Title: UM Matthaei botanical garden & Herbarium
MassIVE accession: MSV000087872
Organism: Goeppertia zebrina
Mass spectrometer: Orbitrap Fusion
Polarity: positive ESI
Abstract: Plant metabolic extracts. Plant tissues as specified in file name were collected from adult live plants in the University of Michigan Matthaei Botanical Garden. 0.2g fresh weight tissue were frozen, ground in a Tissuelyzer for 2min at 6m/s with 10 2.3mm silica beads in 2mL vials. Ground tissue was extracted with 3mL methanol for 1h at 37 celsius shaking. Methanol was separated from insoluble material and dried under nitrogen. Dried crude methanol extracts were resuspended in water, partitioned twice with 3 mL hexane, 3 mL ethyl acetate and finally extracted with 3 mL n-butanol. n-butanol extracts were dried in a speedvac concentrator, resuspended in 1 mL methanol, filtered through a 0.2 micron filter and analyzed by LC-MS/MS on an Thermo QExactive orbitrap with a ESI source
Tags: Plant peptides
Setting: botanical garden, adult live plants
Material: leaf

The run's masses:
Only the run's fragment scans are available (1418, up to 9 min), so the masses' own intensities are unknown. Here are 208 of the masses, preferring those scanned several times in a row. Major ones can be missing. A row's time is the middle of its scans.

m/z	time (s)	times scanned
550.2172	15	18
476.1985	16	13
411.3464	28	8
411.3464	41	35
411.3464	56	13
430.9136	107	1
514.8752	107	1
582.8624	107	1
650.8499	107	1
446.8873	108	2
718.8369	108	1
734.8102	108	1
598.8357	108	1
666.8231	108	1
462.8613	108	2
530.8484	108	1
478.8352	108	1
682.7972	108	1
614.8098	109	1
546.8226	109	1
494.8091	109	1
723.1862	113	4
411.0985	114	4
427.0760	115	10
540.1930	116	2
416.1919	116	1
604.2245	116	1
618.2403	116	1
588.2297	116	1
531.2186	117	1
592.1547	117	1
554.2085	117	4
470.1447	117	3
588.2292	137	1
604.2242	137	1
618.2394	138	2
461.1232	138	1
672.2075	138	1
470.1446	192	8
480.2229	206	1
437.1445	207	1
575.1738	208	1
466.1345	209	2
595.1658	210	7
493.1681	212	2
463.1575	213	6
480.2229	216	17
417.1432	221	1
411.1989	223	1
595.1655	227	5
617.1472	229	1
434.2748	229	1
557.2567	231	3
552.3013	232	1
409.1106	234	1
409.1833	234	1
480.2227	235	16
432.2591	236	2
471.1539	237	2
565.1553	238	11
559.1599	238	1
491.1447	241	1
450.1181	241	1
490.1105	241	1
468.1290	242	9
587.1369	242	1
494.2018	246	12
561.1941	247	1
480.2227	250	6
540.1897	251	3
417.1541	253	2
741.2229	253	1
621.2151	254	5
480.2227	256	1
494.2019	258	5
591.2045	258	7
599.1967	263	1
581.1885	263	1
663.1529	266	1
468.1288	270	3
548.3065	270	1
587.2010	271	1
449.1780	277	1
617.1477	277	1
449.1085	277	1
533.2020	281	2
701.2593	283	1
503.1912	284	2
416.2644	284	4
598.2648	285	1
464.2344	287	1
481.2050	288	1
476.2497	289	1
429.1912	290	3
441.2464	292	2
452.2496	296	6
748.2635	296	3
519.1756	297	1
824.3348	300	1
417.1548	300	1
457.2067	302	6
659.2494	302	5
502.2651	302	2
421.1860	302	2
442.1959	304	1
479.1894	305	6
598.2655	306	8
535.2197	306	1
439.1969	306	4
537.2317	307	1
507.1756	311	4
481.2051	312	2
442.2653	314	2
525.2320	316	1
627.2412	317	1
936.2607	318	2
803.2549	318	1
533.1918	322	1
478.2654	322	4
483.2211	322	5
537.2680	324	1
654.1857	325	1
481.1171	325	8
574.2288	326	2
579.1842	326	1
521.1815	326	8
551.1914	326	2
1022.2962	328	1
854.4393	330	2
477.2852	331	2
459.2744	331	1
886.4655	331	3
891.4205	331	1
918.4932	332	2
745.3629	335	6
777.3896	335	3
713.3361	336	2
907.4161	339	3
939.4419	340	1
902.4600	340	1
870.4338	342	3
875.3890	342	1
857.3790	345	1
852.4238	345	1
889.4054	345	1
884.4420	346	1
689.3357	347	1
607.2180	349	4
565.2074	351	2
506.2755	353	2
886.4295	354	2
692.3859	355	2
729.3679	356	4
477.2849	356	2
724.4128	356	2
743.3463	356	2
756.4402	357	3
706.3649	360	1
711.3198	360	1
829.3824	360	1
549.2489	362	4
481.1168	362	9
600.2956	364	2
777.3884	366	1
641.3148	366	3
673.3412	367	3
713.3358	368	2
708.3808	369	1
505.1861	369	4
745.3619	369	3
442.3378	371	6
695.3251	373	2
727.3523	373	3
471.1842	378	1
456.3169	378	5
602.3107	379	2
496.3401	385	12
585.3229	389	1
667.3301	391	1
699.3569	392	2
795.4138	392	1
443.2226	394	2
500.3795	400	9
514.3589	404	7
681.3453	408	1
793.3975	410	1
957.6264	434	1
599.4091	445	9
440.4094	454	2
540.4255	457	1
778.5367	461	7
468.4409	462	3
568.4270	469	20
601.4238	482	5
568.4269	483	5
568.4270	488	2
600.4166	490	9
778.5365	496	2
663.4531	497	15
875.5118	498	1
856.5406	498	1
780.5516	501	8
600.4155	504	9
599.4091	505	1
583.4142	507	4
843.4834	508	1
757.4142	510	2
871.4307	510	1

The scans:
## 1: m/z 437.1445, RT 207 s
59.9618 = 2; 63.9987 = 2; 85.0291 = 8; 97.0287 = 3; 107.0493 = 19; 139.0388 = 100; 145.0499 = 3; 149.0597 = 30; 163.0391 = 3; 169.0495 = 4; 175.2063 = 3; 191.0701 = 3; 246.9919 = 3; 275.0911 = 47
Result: [M+H]+ of C21H24O10: OCC1OC(Oc2cc(O)c3c(c2)OC(c2ccc(O)cc2)C(O)C3)C(O)C(O)C1O, or an isomer much like it.
Peaks: 85.0291 C4H5O2+ | 107.0493 C7H7O+ | 139.0388 C7H7O3+ | 149.0597 C9H9O2+ | 169.0495 C8H9O4+ | 275.0911 C15H15O5+
Possible structures for C21H24O10 [M+H]+ (probability): OCC1OC(Oc2cc(O)c3c(c2)OC(c2ccc(O)cc2)C(O)C3)C(O)C(O)C1O: 38% | epiafzelechin 3-o-beta-d-allopyranoside, OCC1OC(OC2Cc3c(O)cc(O)cc3OC2c2ccc(O)cc2)C(O)C(O)C1O: 7% | OCC1OC(Oc2cc(O)cc3c2CC(O)C(c2ccc(O)cc2)O3)C(O)C(O)C1O: 4% | OCC1OC(Oc2ccc(C3Oc4cc(O)cc(O)c4CC3O)cc2)C(O)C(O)C1O: 4% | none of these: 47%

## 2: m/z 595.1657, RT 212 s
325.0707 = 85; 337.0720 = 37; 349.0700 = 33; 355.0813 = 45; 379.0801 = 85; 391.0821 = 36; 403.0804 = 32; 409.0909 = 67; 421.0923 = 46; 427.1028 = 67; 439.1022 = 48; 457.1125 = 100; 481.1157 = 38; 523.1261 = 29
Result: Putatively Vicenin 2 (C27H30O15, [M+H]+): O=c1cc(-c2ccc(O)cc2)oc2c(C3OC(CO)C(O)C(O)C3O)c(O)c(C3OC(CO)C(O)C(O)C3O)c(O)c12. Compound class: Flavonoids.
Peaks: 325.0707 C18H13O6+ | 337.0720 C19H13O6+ | 355.0813 C19H15O7+ | 427.1028 C22H19O9+ | 457.1125 C23H21O10+ | 481.1157 C25H21O10+ | 523.1261 C27H23O11+

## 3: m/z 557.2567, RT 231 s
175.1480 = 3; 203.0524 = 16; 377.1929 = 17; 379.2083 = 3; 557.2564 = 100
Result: [M+Na]+ of C25H42O12; a weak lead is CC1=C(C=CC(C)OC2OC(CO)C(O)C(O)C2O)C(C)(C)CC(OC2OC(CO)C(O)C(O)C2O)C1 or something close to it. Class: Prenol lipids.
Peaks: 175.1480 C13H19+ | 203.0524 C6H12NaO6+ | 377.1929 C19H30NaO6+ | 379.2083 C19H32NaO6+ | 557.2564 C25H42NaO12+ precursor

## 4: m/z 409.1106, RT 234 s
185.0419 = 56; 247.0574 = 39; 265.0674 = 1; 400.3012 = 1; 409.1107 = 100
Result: [M+Na]+ of C17H22O10; a weak lead is Sinapic acid O-glucoside, COc1cc(C=CC(=O)O)cc(OC)c1OC1OC(CO)C(O)C(O)C1O or something close to it.
Peaks: 185.0419 C6H10NaO5+ | 247.0574 C11H12NaO5+ | 409.1107 C17H22NaO10+ precursor

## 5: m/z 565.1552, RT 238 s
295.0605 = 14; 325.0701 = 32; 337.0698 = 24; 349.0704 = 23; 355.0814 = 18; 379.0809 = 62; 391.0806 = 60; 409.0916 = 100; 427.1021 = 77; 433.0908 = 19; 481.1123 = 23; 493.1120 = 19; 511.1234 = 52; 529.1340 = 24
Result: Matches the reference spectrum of Isoschaftoside. Formula C26H28O14, ion [M+H]+, structure O=c1cc(-c2ccc(O)cc2)oc2c(C3OC(CO)C(O)C(O)C3O)c(O)c(C3OCC(O)C(O)C3O)c(O)c12. Could also be Schaftoside (O=c1cc(-c2ccc(O)cc2)oc2c(C3OCC(O)C(O)C3O)c(O)c(C3OC(CO)C(O)C(O)C3O)c(O)c12).
Peaks: 295.0605 C17H11O5+ | 325.0701 C18H13O6+ | 337.0698 C19H13O6+ | 355.0814 C19H15O7+ | 427.1021 C22H19O9+ | 433.0908 C24H17O8+ | 481.1123 C25H21O10+ | 493.1120 C26H21O10+ | 511.1234 C26H23O11+ (loss of 3 H2O) | 529.1340 C26H25O12+ (loss of 2 H2O)

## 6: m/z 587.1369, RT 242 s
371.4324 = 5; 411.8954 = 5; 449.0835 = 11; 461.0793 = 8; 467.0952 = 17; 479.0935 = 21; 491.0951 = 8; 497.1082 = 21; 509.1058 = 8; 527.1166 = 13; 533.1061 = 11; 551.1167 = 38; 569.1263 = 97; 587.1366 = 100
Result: Elutes with scan 5, and the two masses fit one molecule, C26H28O14, as [M+H]+ there and [M+Na]+ here. Going by this scan only: Tentatively Schaftoside, O=c1cc(-c2ccc(O)cc2)oc2c(C3OCC(O)C(O)C3O)c(O)c(C3OC(CO)C(O)C(O)C3O)c(O)c12 (C26H28O14, [M+Na]+).
Peaks: 449.0835 C22H18NaO9+ | 467.0952 C22H20NaO10+ | 479.0935 C23H20NaO10+ | 527.1166 C24H24NaO12+ (loss of C2H4O2) | 569.1263 C26H26NaO13+ (loss of H2O) | 587.1366 C26H28NaO14+ precursor
Possible structures for C26H28O14 [M+Na]+ (probability): Schaftoside, O=c1cc(-c2ccc(O)cc2)oc2c(C3OCC(O)C(O)C3O)c(O)c(C3OC(CO)C(O)C(O)C3O)c(O)c12: 62% | Isoschaftoside, O=c1cc(-c2ccc(O)cc2)oc2c(C3OC(CO)C(O)C(O)C3O)c(O)c(C3OCC(O)C(O)C3O)c(O)c12: 11% | COc1ccc(-c2cc(=O)c3c(O)c(C4OCC(O)C(O)C4O)c(O)c(C4OCC(O)C(O)C4O)c3o2)cc1O: 3% | none of these: 24%

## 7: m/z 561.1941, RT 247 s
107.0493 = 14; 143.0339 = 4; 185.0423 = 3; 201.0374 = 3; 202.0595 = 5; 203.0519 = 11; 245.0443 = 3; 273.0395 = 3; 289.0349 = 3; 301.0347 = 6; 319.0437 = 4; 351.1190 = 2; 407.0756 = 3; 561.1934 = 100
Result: [M+Na]+ of C26H34O12; a weak lead is COc1ccc(C(OC2OC(CO)C(O)C(O)C2O)C(CO)Oc2ccc(C=CCO)cc2OC)cc1O or something close to it.
Peaks: 107.0493 C7H7O+ | 143.0339 C6H7O4+ | 185.0423 C6H10NaO5+ | 201.0374 C6H10NaO6+ | 202.0595 C10H11NaO3+• | 203.0519 C6H12NaO6+ | 245.0443 C13H9O5+ | 273.0395 C14H9O6+ | 289.0349 C14H9O7+ | 301.0347 C15H9O7+ | 351.1190 C19H20NaO5+ | 561.1934 C26H34NaO12+ precursor

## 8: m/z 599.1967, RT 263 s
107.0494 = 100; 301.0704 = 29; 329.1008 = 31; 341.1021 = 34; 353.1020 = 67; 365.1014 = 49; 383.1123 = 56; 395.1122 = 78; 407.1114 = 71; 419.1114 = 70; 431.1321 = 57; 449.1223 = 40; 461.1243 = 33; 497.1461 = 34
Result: Likely Phloretin + C-Hex, C-Hex, O=C(CCc1ccc(O)cc1)c1c(O)c(C2OC(CO)C(O)C(O)C2O)c(O)c(C2OC(CO)C(O)C(O)C2O)c1O (C27H34O15, [M+H]+).
Peaks: 107.0494 C7H7O+ hydroxybenzyl | 301.0704 C16H13O6+ | 329.1008 C18H17O6+ | 341.1021 C19H17O6+ | 419.1114 C24H19O7+ | 431.1321 C22H23O9+ | 449.1223 C25H21O8+ | 497.1461 C26H25O10+
Possible structures for C27H34O15 [M+H]+ (probability): Phloretin + C-Hex, C-Hex, O=C(CCc1ccc(O)cc1)c1c(O)c(C2OC(CO)C(O)C(O)C2O)c(O)c(C2OC(CO)C(O)C(O)C2O)c1O: 75% | O=C(CCc1cc(C2OC(CO)C(O)C(O)C2O)c(O)c(C2OC(CO)C(O)C(O)C2O)c1)c1c(O)cc(O)cc1O: 4% | none of these: 21%

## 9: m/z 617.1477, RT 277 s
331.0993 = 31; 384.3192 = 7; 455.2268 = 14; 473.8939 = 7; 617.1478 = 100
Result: [M+Na]+ of C27H30O15; a weak lead is kaempferol-3-O-rutinoside, CC1OC(OCC2OC(Oc3c(-c4ccc(O)cc4)oc4cc(O)cc(O)c4c3=O)C(O)C(O)C2O)C(O)C(O)C1O or something close to it. Class: Flavonoids.
Peaks: 331.0993 C12H20NaO9+ | 617.1478 C27H30NaO15+ precursor
Possible structures for C27H30O15 [M+Na]+ (probability): kaempferol-3-O-rutinoside, CC1OC(OCC2OC(Oc3c(-c4ccc(O)cc4)oc4cc(O)cc(O)c4c3=O)C(O)C(O)C2O)C(O)C(O)C1O: 38% | Kaempferol-7-O-neohesperidoside, CC1OC(OC2C(Oc3cc(O)c4c(=O)c(O)c(-c5ccc(O)cc5)oc4c3)OC(CO)C(O)C2O)C(O)C(O)C1O: 14% | Datiscetin-3-O-rutinoside, CC1OC(OCC2OC(Oc3c(-c4ccccc4O)oc4cc(O)cc(O)c4c3=O)C(O)C(O)C2O)C(O)C(O)C1O: 9% | Multiflorin B, CC1OC(Oc2c(-c3ccc(O)cc3)oc3cc(O)cc(O)c3c2=O)C(O)C(O)C1OC1OC(CO)C(O)C(O)C1O: 3% | none of these: 36%

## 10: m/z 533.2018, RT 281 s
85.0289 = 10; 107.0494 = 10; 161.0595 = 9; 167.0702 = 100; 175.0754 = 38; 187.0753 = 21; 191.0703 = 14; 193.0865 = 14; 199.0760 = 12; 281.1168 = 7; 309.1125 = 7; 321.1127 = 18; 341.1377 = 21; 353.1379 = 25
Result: [M+H-H2O]+ of C27H34O12; a weak lead is COc1cc(C2Oc3c(OC)cc(C=CCO)cc3C2COC2OC(CO)C(O)C(O)C2O)cc(OC)c1O or something close to it. Class: 2-arylbenzofuran flavonoids.
Peaks: 85.0289 C4H5O2+ | 107.0494 C7H7O+ | 161.0595 C10H9O2+ | 167.0702 C9H11O3+ | 175.0754 C11H11O2+ | 187.0753 C12H11O2+ | 191.0703 C11H11O3+ | 193.0865 C11H13O3+ | 199.0760 C13H11O2+ | 281.1168 C18H17O3+ | 309.1125 C19H17O4+ | 321.1127 C20H17O4+ | 341.1377 C20H21O5+ | 353.1379 C21H21O5+

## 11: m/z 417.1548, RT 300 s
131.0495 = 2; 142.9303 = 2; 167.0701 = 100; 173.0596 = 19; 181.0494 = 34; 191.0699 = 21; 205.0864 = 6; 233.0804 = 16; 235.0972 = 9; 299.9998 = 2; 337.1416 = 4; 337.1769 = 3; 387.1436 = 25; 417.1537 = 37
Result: Tentatively Ciwujiatone, COc1cc(C(=O)C2COC(c3cc(OC)c(O)c(OC)c3)C2CO)cc(OC)c1O (C22H26O9, [M+H-H2O]+). Class: Furanoid lignans.
Peaks: 167.0701 C9H11O3+ | 173.0596 C11H9O2+ | 181.0494 C9H9O4+ | 191.0699 C11H11O3+ | 205.0864 C12H13O3+ | 233.0804 C13H13O4+ | 235.0972 C13H15O4+ | 387.1436 C21H23O7+ (loss of CH2O) | 417.1537 C22H25O8+ precursor
Possible structures for C22H26O9 [M+H-H2O]+ (probability): Ciwujiatone, COc1cc(C(=O)C2COC(c3cc(OC)c(O)c(OC)c3)C2CO)cc(OC)c1O: 59% | COc1cc(C2OCC3C2COC3(O)c2cc(OC)c(O)c(OC)c2)cc(OC)c1O (in silico): 3% | none of these: 38%

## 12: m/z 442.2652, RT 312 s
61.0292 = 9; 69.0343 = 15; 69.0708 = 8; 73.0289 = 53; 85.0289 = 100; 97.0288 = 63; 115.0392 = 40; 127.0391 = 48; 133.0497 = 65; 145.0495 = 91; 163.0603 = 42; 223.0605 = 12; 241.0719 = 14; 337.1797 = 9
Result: 2-octoxy-6-[[(2S,3R,4S,5R)-3,4,5-trihydroxyoxan-2-yl]oxymethyl]oxane-3,4,5-triol, C19H36O10, [M+NH4]+, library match (level 2). SMILES CCCCCCCCOC1OC(COC2OCC(O)C(O)C2O)C(O)C(O)C1O Isomers are not excluded. Belongs to Lipids and lipid-like molecules / Fatty Acyls.
Peaks: 61.0292 C2H5O2+ | 69.0343 C4H5O+ | 73.0289 C3H5O2+ | 85.0289 C4H5O2+ | 97.0288 C5H5O2+ | 115.0392 C5H7O3+ | 127.0391 C6H7O3+ | 133.0497 C5H9O4+ | 145.0495 C6H9O4+ | 163.0603 C6H11O5+ | 223.0605 C11H11O5+ | 241.0719 C11H13O6+

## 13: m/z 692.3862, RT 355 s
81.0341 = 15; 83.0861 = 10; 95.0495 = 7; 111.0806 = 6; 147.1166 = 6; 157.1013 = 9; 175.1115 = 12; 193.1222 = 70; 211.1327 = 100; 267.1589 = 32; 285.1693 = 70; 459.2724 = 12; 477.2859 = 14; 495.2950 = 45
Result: Probably MGDG 24:4;O4, C33H54O14, as [M+NH4]+.
Peaks: 81.0341 C5H5O+ | 83.0861 C6H11+ | 95.0495 C6H7O+ | 111.0806 C7H11O+ | 147.1166 C11H15+ | 157.1013 C12H13+ | 175.1115 C12H15O+ | 193.1222 C12H17O2+ | 211.1327 C12H19O3+ | 267.1589 C15H23O4+ | 285.1693 C15H25O5+ | 495.2950 C27H43O8+

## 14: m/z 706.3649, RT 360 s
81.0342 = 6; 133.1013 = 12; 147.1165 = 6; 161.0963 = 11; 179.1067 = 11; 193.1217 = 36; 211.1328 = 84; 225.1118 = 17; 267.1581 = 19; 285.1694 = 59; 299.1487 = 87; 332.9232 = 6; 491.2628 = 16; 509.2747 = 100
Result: Tentatively the lipid MGDG 24:5;O5 (C33H52O15, [M+NH4]+).
Peaks: 81.0342 C5H5O+ | 133.1013 C10H13+ | 147.1165 C11H15+ | 161.0963 C11H13O+ | 179.1067 C11H15O2+ | 193.1217 C12H17O2+ | 211.1328 C12H19O3+ | 225.1118 C12H17O4+ | 267.1581 C15H23O4+ | 285.1694 C15H25O5+ | 299.1487 C15H23O6+ | 509.2747 C27H41O9+

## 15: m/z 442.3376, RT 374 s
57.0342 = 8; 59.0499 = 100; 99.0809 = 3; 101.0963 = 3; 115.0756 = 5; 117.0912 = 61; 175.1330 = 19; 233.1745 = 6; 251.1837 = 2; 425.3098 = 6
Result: Likely PPG (7), CC(O)COC(C)COC(C)COC(C)COC(C)COC(C)COC(C)CO (C21H44O8, [M+NH4]+). Class: Organooxygen compounds.
Peaks: 57.0342 C3H5O+ | 59.0499 C3H7O+ | 115.0756 C6H11O2+ | 117.0912 C6H13O2+ | 175.1330 C9H19O3+ | 233.1745 C12H25O4+ | 425.3098 C21H45O8+ (loss of NH3)
Possible structures for C21H44O8 [M+NH4]+ (probability): PPG (7), CC(O)COC(C)COC(C)COC(C)COC(C)COC(C)COC(C)CO: 86% | CC(O)COCC(C)OCC(C)OCC(C)OCC(C)OCC(C)OCC(C)O: 3% | none of these: 11%

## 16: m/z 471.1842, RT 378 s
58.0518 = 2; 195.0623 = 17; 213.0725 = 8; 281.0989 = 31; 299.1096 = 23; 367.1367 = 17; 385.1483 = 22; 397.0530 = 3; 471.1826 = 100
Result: Likely CC(O)CC(=O)OC(C)CC(=O)OC(C)CC(=O)OC(C)CC(=O)OC(C)CC(=O)O (C20H32O11, [M+Na]+).
Peaks: 195.0623 C8H12NaO4+ | 213.0725 C8H14NaO5+ | 281.0989 C12H18NaO6+ | 299.1096 C12H20NaO7+ | 367.1367 C16H24NaO8+ | 471.1826 C20H32NaO11+ precursor
Possible structures for C20H32O11 [M+Na]+ (probability): CC(O)CC(=O)OC(C)CC(=O)OC(C)CC(=O)OC(C)CC(=O)OC(C)CC(=O)O: 78% | none of these: 22%

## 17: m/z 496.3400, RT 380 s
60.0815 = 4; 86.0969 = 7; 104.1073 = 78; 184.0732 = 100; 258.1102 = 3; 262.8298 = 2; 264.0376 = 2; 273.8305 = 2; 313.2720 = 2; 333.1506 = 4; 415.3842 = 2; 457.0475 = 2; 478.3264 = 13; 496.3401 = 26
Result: Level 3: LPC 16:0 | C24H50NO7P | [M+H]+.
Peaks: 86.0969 C5H12N+ | 104.1073 C5H14NO+ | 184.0732 C5H15NO4P+ | 496.3401 C24H51NO7P+ precursor

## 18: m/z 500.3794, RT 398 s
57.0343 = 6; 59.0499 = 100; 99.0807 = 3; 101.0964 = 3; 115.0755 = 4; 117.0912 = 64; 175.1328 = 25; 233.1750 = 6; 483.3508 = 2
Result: Likely PPG (8), CC(O)COC(C)COC(C)COC(C)COC(C)COC(C)COC(C)COC(C)CO (C24H50O9, [M+NH4]+). Class: Organooxygen compounds.
Peaks: 57.0343 C3H5O+ | 59.0499 C3H7O+ | 115.0755 C6H11O2+ | 117.0912 C6H13O2+ | 175.1328 C9H19O3+ | 233.1750 C12H25O4+
Possible structures for C24H50O9 [M+NH4]+ (probability): PPG (8), CC(O)COC(C)COC(C)COC(C)COC(C)COC(C)COC(C)COC(C)CO: 72% | CC(O)COC(C)COC(C)COC(C)COCC(C)OCC(C)OCC(C)OCC(C)O: 6% | none of these: 22%

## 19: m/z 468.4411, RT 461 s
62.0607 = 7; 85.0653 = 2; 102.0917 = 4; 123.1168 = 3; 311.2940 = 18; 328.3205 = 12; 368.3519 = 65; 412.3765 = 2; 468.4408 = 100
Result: Likely CCCCCCCCCCCCCCCCCC(=O)OCCN1C(C)(C)CC(O)CC1(C)C or a close isomer (C29H57NO3, [M+H]+). Class: Fatty Acyls.
Peaks: 62.0607 C2H8NO+ | 102.0917 C5H12NO+ | 123.1168 C9H15+ | 311.2940 C20H39O2+ | 328.3205 C20H42NO2+ | 368.3519 C23H46NO2+ | 468.4408 C29H58NO3+ precursor

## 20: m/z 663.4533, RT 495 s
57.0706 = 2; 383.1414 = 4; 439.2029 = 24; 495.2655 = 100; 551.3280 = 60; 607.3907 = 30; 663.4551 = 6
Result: Tris(2,4-di-tert-butylphenyl)phosphate, C42H63O4P, [M+H]+, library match (level 2). SMILES CC(C)(C)c1ccc(OP(=O)(Oc2ccc(C(C)(C)C)cc2C(C)(C)C)Oc2ccc(C(C)(C)C)cc2C(C)(C)C)c(C(C)(C)C)c1. Class: Organic acids and derivatives / Organic phosphoric acids and derivatives.
Peaks: 383.1414 C22H24O4P+ | 439.2029 C26H32O4P+ | 495.2655 C30H40O4P+ | 551.3280 C34H48O4P+ | 607.3907 C38H56O4P+ (loss of C4H8) | 663.4551 C42H64O4P+ precursor

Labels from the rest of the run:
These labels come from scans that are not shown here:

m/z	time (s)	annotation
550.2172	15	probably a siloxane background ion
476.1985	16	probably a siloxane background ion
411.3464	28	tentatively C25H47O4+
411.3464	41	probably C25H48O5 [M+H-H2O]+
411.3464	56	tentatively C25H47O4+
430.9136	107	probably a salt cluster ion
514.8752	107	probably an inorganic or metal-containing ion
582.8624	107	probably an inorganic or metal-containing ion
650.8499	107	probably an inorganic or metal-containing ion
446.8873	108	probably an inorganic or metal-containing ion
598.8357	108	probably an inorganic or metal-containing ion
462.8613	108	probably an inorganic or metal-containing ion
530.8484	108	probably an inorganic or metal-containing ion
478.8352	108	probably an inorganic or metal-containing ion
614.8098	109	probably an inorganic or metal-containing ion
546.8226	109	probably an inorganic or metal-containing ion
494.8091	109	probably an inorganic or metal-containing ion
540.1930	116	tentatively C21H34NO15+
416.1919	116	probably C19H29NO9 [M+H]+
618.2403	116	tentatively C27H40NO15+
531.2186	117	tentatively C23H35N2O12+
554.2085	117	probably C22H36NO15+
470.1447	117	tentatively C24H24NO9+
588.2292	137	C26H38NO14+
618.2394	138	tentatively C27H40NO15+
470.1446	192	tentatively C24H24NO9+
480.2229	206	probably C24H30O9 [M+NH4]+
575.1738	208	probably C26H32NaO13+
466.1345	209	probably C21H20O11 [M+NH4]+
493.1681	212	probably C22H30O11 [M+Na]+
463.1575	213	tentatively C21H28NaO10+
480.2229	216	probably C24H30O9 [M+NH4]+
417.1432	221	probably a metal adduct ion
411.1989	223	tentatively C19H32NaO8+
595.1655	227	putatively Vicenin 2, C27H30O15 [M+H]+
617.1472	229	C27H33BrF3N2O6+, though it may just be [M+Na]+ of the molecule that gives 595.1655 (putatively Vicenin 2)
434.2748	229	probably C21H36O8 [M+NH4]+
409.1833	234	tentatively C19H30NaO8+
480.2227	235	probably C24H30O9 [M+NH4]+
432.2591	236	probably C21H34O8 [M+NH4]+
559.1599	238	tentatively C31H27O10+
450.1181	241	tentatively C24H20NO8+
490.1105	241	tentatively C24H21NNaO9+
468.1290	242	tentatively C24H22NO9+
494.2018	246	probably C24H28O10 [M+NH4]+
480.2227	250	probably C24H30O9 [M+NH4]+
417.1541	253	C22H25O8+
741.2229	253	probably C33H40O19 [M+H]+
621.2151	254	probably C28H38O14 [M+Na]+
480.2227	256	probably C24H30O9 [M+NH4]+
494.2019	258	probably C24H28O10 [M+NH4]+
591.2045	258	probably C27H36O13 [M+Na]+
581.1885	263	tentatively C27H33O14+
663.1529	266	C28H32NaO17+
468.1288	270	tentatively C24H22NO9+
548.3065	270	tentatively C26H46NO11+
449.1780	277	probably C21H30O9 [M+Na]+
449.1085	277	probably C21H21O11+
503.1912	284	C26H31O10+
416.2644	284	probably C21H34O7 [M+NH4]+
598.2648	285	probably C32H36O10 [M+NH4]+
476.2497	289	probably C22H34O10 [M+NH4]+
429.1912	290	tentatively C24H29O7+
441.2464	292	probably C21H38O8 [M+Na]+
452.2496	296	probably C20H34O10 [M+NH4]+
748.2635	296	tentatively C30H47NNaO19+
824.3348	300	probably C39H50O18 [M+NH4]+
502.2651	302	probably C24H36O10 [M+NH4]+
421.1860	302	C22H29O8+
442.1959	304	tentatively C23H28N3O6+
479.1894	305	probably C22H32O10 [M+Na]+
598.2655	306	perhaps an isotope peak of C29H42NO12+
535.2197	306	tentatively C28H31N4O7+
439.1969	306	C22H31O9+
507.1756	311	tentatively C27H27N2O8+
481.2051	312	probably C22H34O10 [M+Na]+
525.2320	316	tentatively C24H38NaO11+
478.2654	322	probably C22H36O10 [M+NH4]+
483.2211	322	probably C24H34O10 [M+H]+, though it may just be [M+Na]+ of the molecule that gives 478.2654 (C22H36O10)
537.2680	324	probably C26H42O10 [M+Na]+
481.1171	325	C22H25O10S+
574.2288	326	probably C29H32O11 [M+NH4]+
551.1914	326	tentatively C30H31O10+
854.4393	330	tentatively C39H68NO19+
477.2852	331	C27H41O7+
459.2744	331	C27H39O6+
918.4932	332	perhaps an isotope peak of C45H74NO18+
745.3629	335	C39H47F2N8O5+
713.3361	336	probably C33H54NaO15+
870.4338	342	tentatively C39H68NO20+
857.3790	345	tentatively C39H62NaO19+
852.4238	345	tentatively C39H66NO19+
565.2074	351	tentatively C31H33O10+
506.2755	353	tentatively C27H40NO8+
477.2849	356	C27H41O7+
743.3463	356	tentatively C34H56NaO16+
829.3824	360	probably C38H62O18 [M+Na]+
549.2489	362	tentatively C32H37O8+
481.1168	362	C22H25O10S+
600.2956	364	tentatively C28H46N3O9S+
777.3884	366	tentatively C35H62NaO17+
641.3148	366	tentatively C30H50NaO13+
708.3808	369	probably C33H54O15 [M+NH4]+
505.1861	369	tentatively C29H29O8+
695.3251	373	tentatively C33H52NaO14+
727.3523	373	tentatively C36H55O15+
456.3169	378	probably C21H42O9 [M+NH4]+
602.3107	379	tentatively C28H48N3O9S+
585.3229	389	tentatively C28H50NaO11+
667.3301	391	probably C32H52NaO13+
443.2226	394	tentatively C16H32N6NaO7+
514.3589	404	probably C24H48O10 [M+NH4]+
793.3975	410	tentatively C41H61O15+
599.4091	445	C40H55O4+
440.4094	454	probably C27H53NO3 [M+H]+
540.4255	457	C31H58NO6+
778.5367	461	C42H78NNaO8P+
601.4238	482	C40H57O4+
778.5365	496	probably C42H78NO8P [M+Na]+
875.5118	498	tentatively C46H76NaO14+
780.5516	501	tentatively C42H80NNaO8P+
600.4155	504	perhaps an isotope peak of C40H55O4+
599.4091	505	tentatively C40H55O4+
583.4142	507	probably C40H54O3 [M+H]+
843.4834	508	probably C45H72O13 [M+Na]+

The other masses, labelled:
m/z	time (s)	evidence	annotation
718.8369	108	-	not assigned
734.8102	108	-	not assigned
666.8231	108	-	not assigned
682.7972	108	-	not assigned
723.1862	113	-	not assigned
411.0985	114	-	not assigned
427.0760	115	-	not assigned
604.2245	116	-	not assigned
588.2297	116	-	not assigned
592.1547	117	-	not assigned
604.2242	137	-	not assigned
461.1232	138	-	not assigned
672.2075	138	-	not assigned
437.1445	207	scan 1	OCC1OC(Oc2cc(O)c3c(c2)OC(c2ccc(O)cc2)C(O)C3)C(O)C(O)C1O or an isomer, C21H24O10 [M+H]+
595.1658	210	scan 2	putatively Vicenin 2, C27H30O15 [M+H]+
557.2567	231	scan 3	tentatively CC1=C(C=CC(C)OC2OC(CO)C(O)C(O)C2O)C(C)(C)CC(OC2OC(CO)C(O)C(O)C2O)C1 or an isomer, C25H42O12 [M+Na]+
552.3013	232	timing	probably [M+NH4]+ of the molecule that gives 557.2567 (C25H42O12)
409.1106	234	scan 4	tentatively Sinapic acid O-glucoside or an isomer, C17H22O10 [M+Na]+
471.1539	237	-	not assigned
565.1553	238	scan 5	putatively Isoschaftoside or an isomer, C26H28O14 [M+H]+
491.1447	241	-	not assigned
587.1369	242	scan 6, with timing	tentatively Schaftoside, C26H28O14 [M+Na]+, though it may just be [M+Na]+ of the molecule that gives 565.1553 (putatively Isoschaftoside or an isomer)
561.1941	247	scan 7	tentatively COc1ccc(C(OC2OC(CO)C(O)C(O)C2O)C(CO)Oc2ccc(C=CCO)cc2OC)cc1O or an isomer, C26H34O12 [M+Na]+
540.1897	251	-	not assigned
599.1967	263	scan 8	likely Phloretin + C-Hex, C-Hex, C27H34O15 [M+H]+
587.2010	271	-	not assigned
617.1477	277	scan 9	tentatively kaempferol-3-O-rutinoside or an isomer, C27H30O15 [M+Na]+
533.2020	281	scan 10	tentatively COc1cc(C2Oc3c(OC)cc(C=CCO)cc3C2COC2OC(CO)C(O)C(O)C2O)cc(OC)c1O or an isomer, C27H34O12 [M+H-H2O]+
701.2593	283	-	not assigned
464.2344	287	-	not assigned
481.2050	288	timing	probably [M+Na]+ of the molecule that gives 476.2497 (C22H34O10)
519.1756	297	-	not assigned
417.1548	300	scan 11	tentatively Ciwujiatone, C22H26O9 [M+H-H2O]+
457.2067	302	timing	probably [M+H]+ of the molecule that gives 479.1894 (C22H32O10)
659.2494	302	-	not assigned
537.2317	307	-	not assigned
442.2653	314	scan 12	putatively 2-octoxy-6-[[(2S,3R,4S,5R)-3,4,5-trihydroxyoxan-2-yl]oxymethyl]oxane-3,4,5-triol or an isomer, C19H36O10 [M+NH4]+
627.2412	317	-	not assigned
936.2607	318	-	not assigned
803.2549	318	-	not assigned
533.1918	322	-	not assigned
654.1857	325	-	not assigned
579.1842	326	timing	probably [M+Na]+ of the molecule that gives 574.2288 (C29H32O11)
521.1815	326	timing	probably [M+H-2H2O]+ of the molecule that gives 574.2288 (C29H32O11)
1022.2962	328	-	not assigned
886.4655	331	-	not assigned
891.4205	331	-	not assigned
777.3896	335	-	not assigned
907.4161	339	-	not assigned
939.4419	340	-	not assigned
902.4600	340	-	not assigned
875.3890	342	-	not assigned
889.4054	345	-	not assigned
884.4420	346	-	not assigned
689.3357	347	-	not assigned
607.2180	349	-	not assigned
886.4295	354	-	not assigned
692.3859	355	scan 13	likely MGDG 24:4;O4, C33H54O14 [M+NH4]+
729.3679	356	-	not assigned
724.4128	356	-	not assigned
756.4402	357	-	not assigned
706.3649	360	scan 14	tentatively MGDG 24:5;O5, C33H52O15 [M+NH4]+
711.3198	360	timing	probably [M+Na]+ of the molecule that gives 706.3649 (tentatively MGDG 24:5;O5)
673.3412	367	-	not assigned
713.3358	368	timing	probably [M+Na]+ of the molecule that gives 708.3808 (C33H54O15)
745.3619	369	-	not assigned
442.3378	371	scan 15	likely PPG (7), C21H44O8 [M+NH4]+, usually a lab contaminant
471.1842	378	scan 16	likely CC(O)CC(=O)OC(C)CC(=O)OC(C)CC(=O)OC(C)CC(=O)OC(C)CC(=O)O, C20H32O11 [M+Na]+
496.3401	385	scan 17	LPC 16:0, C24H50NO7P [M+H]+
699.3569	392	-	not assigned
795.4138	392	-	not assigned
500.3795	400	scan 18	likely PPG (8), C24H50O9 [M+NH4]+, usually a lab contaminant
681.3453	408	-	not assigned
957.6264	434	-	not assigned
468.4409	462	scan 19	likely CCCCCCCCCCCCCCCCCC(=O)OCCN1C(C)(C)CC(O)CC1(C)C or an isomer, C29H57NO3 [M+H]+, usually a lab contaminant
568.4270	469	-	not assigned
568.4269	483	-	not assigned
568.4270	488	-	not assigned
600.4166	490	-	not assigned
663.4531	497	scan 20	putatively Tris(2,4-di-tert-butylphenyl)phosphate, C42H63O4P [M+H]+, usually a lab contaminant
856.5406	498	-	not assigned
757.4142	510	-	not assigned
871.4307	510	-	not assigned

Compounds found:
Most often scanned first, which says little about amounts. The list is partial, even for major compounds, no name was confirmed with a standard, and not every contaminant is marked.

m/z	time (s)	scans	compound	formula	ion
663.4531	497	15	putatively Tris(2,4-di-tert-butylphenyl)phosphate, usually a lab contaminant	C42H63O4P	[M+H]+
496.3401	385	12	LPC 16:0	C24H50NO7P	[M+H]+
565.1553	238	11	putatively Isoschaftoside or an isomer	C26H28O14	[M+H]+
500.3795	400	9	likely PPG (8), usually a lab contaminant	C24H50O9	[M+NH4]+
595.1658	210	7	putatively Vicenin 2	C27H30O15	[M+H]+
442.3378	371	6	likely PPG (7), usually a lab contaminant	C21H44O8	[M+NH4]+
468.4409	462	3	likely CCCCCCCCCCCCCCCCCC(=O)OCCN1C(C)(C)CC(O)CC1(C)C or an isomer, usually a lab contaminant	C29H57NO3	[M+H]+
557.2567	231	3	tentatively CC1=C(C=CC(C)OC2OC(CO)C(O)C(O)C2O)C(C)(C)CC(OC2OC(CO)C(O)C(O)C2O)C1 or an isomer	C25H42O12	[M+Na]+
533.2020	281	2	tentatively COc1cc(C2Oc3c(OC)cc(C=CCO)cc3C2COC2OC(CO)C(O)C(O)C2O)cc(OC)c1O or an isomer	C27H34O12	[M+H-H2O]+
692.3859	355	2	likely MGDG 24:4;O4	C33H54O14	[M+NH4]+
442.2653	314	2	putatively 2-octoxy-6-[[(2S,3R,4S,5R)-3,4,5-trihydroxyoxan-2-yl]oxymethyl]oxane-3,4,5-triol or an isomer	C19H36O10	[M+NH4]+
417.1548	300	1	tentatively Ciwujiatone	C22H26O9	[M+H-H2O]+
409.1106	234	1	tentatively Sinapic acid O-glucoside or an isomer	C17H22O10	[M+Na]+
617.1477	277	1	tentatively kaempferol-3-O-rutinoside or an isomer	C27H30O15	[M+Na]+
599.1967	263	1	likely Phloretin + C-Hex, C-Hex	C27H34O15	[M+H]+
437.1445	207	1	OCC1OC(Oc2cc(O)c3c(c2)OC(c2ccc(O)cc2)C(O)C3)C(O)C(O)C1O or an isomer	C21H24O10	[M+H]+
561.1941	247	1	tentatively COc1ccc(C(OC2OC(CO)C(O)C(O)C2O)C(CO)Oc2ccc(C=CCO)cc2OC)cc1O or an isomer	C26H34O12	[M+Na]+
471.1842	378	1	likely CC(O)CC(=O)OC(C)CC(=O)OC(C)CC(=O)OC(C)CC(=O)OC(C)CC(=O)O	C20H32O11	[M+Na]+
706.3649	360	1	tentatively MGDG 24:5;O5	C33H52O15	[M+NH4]+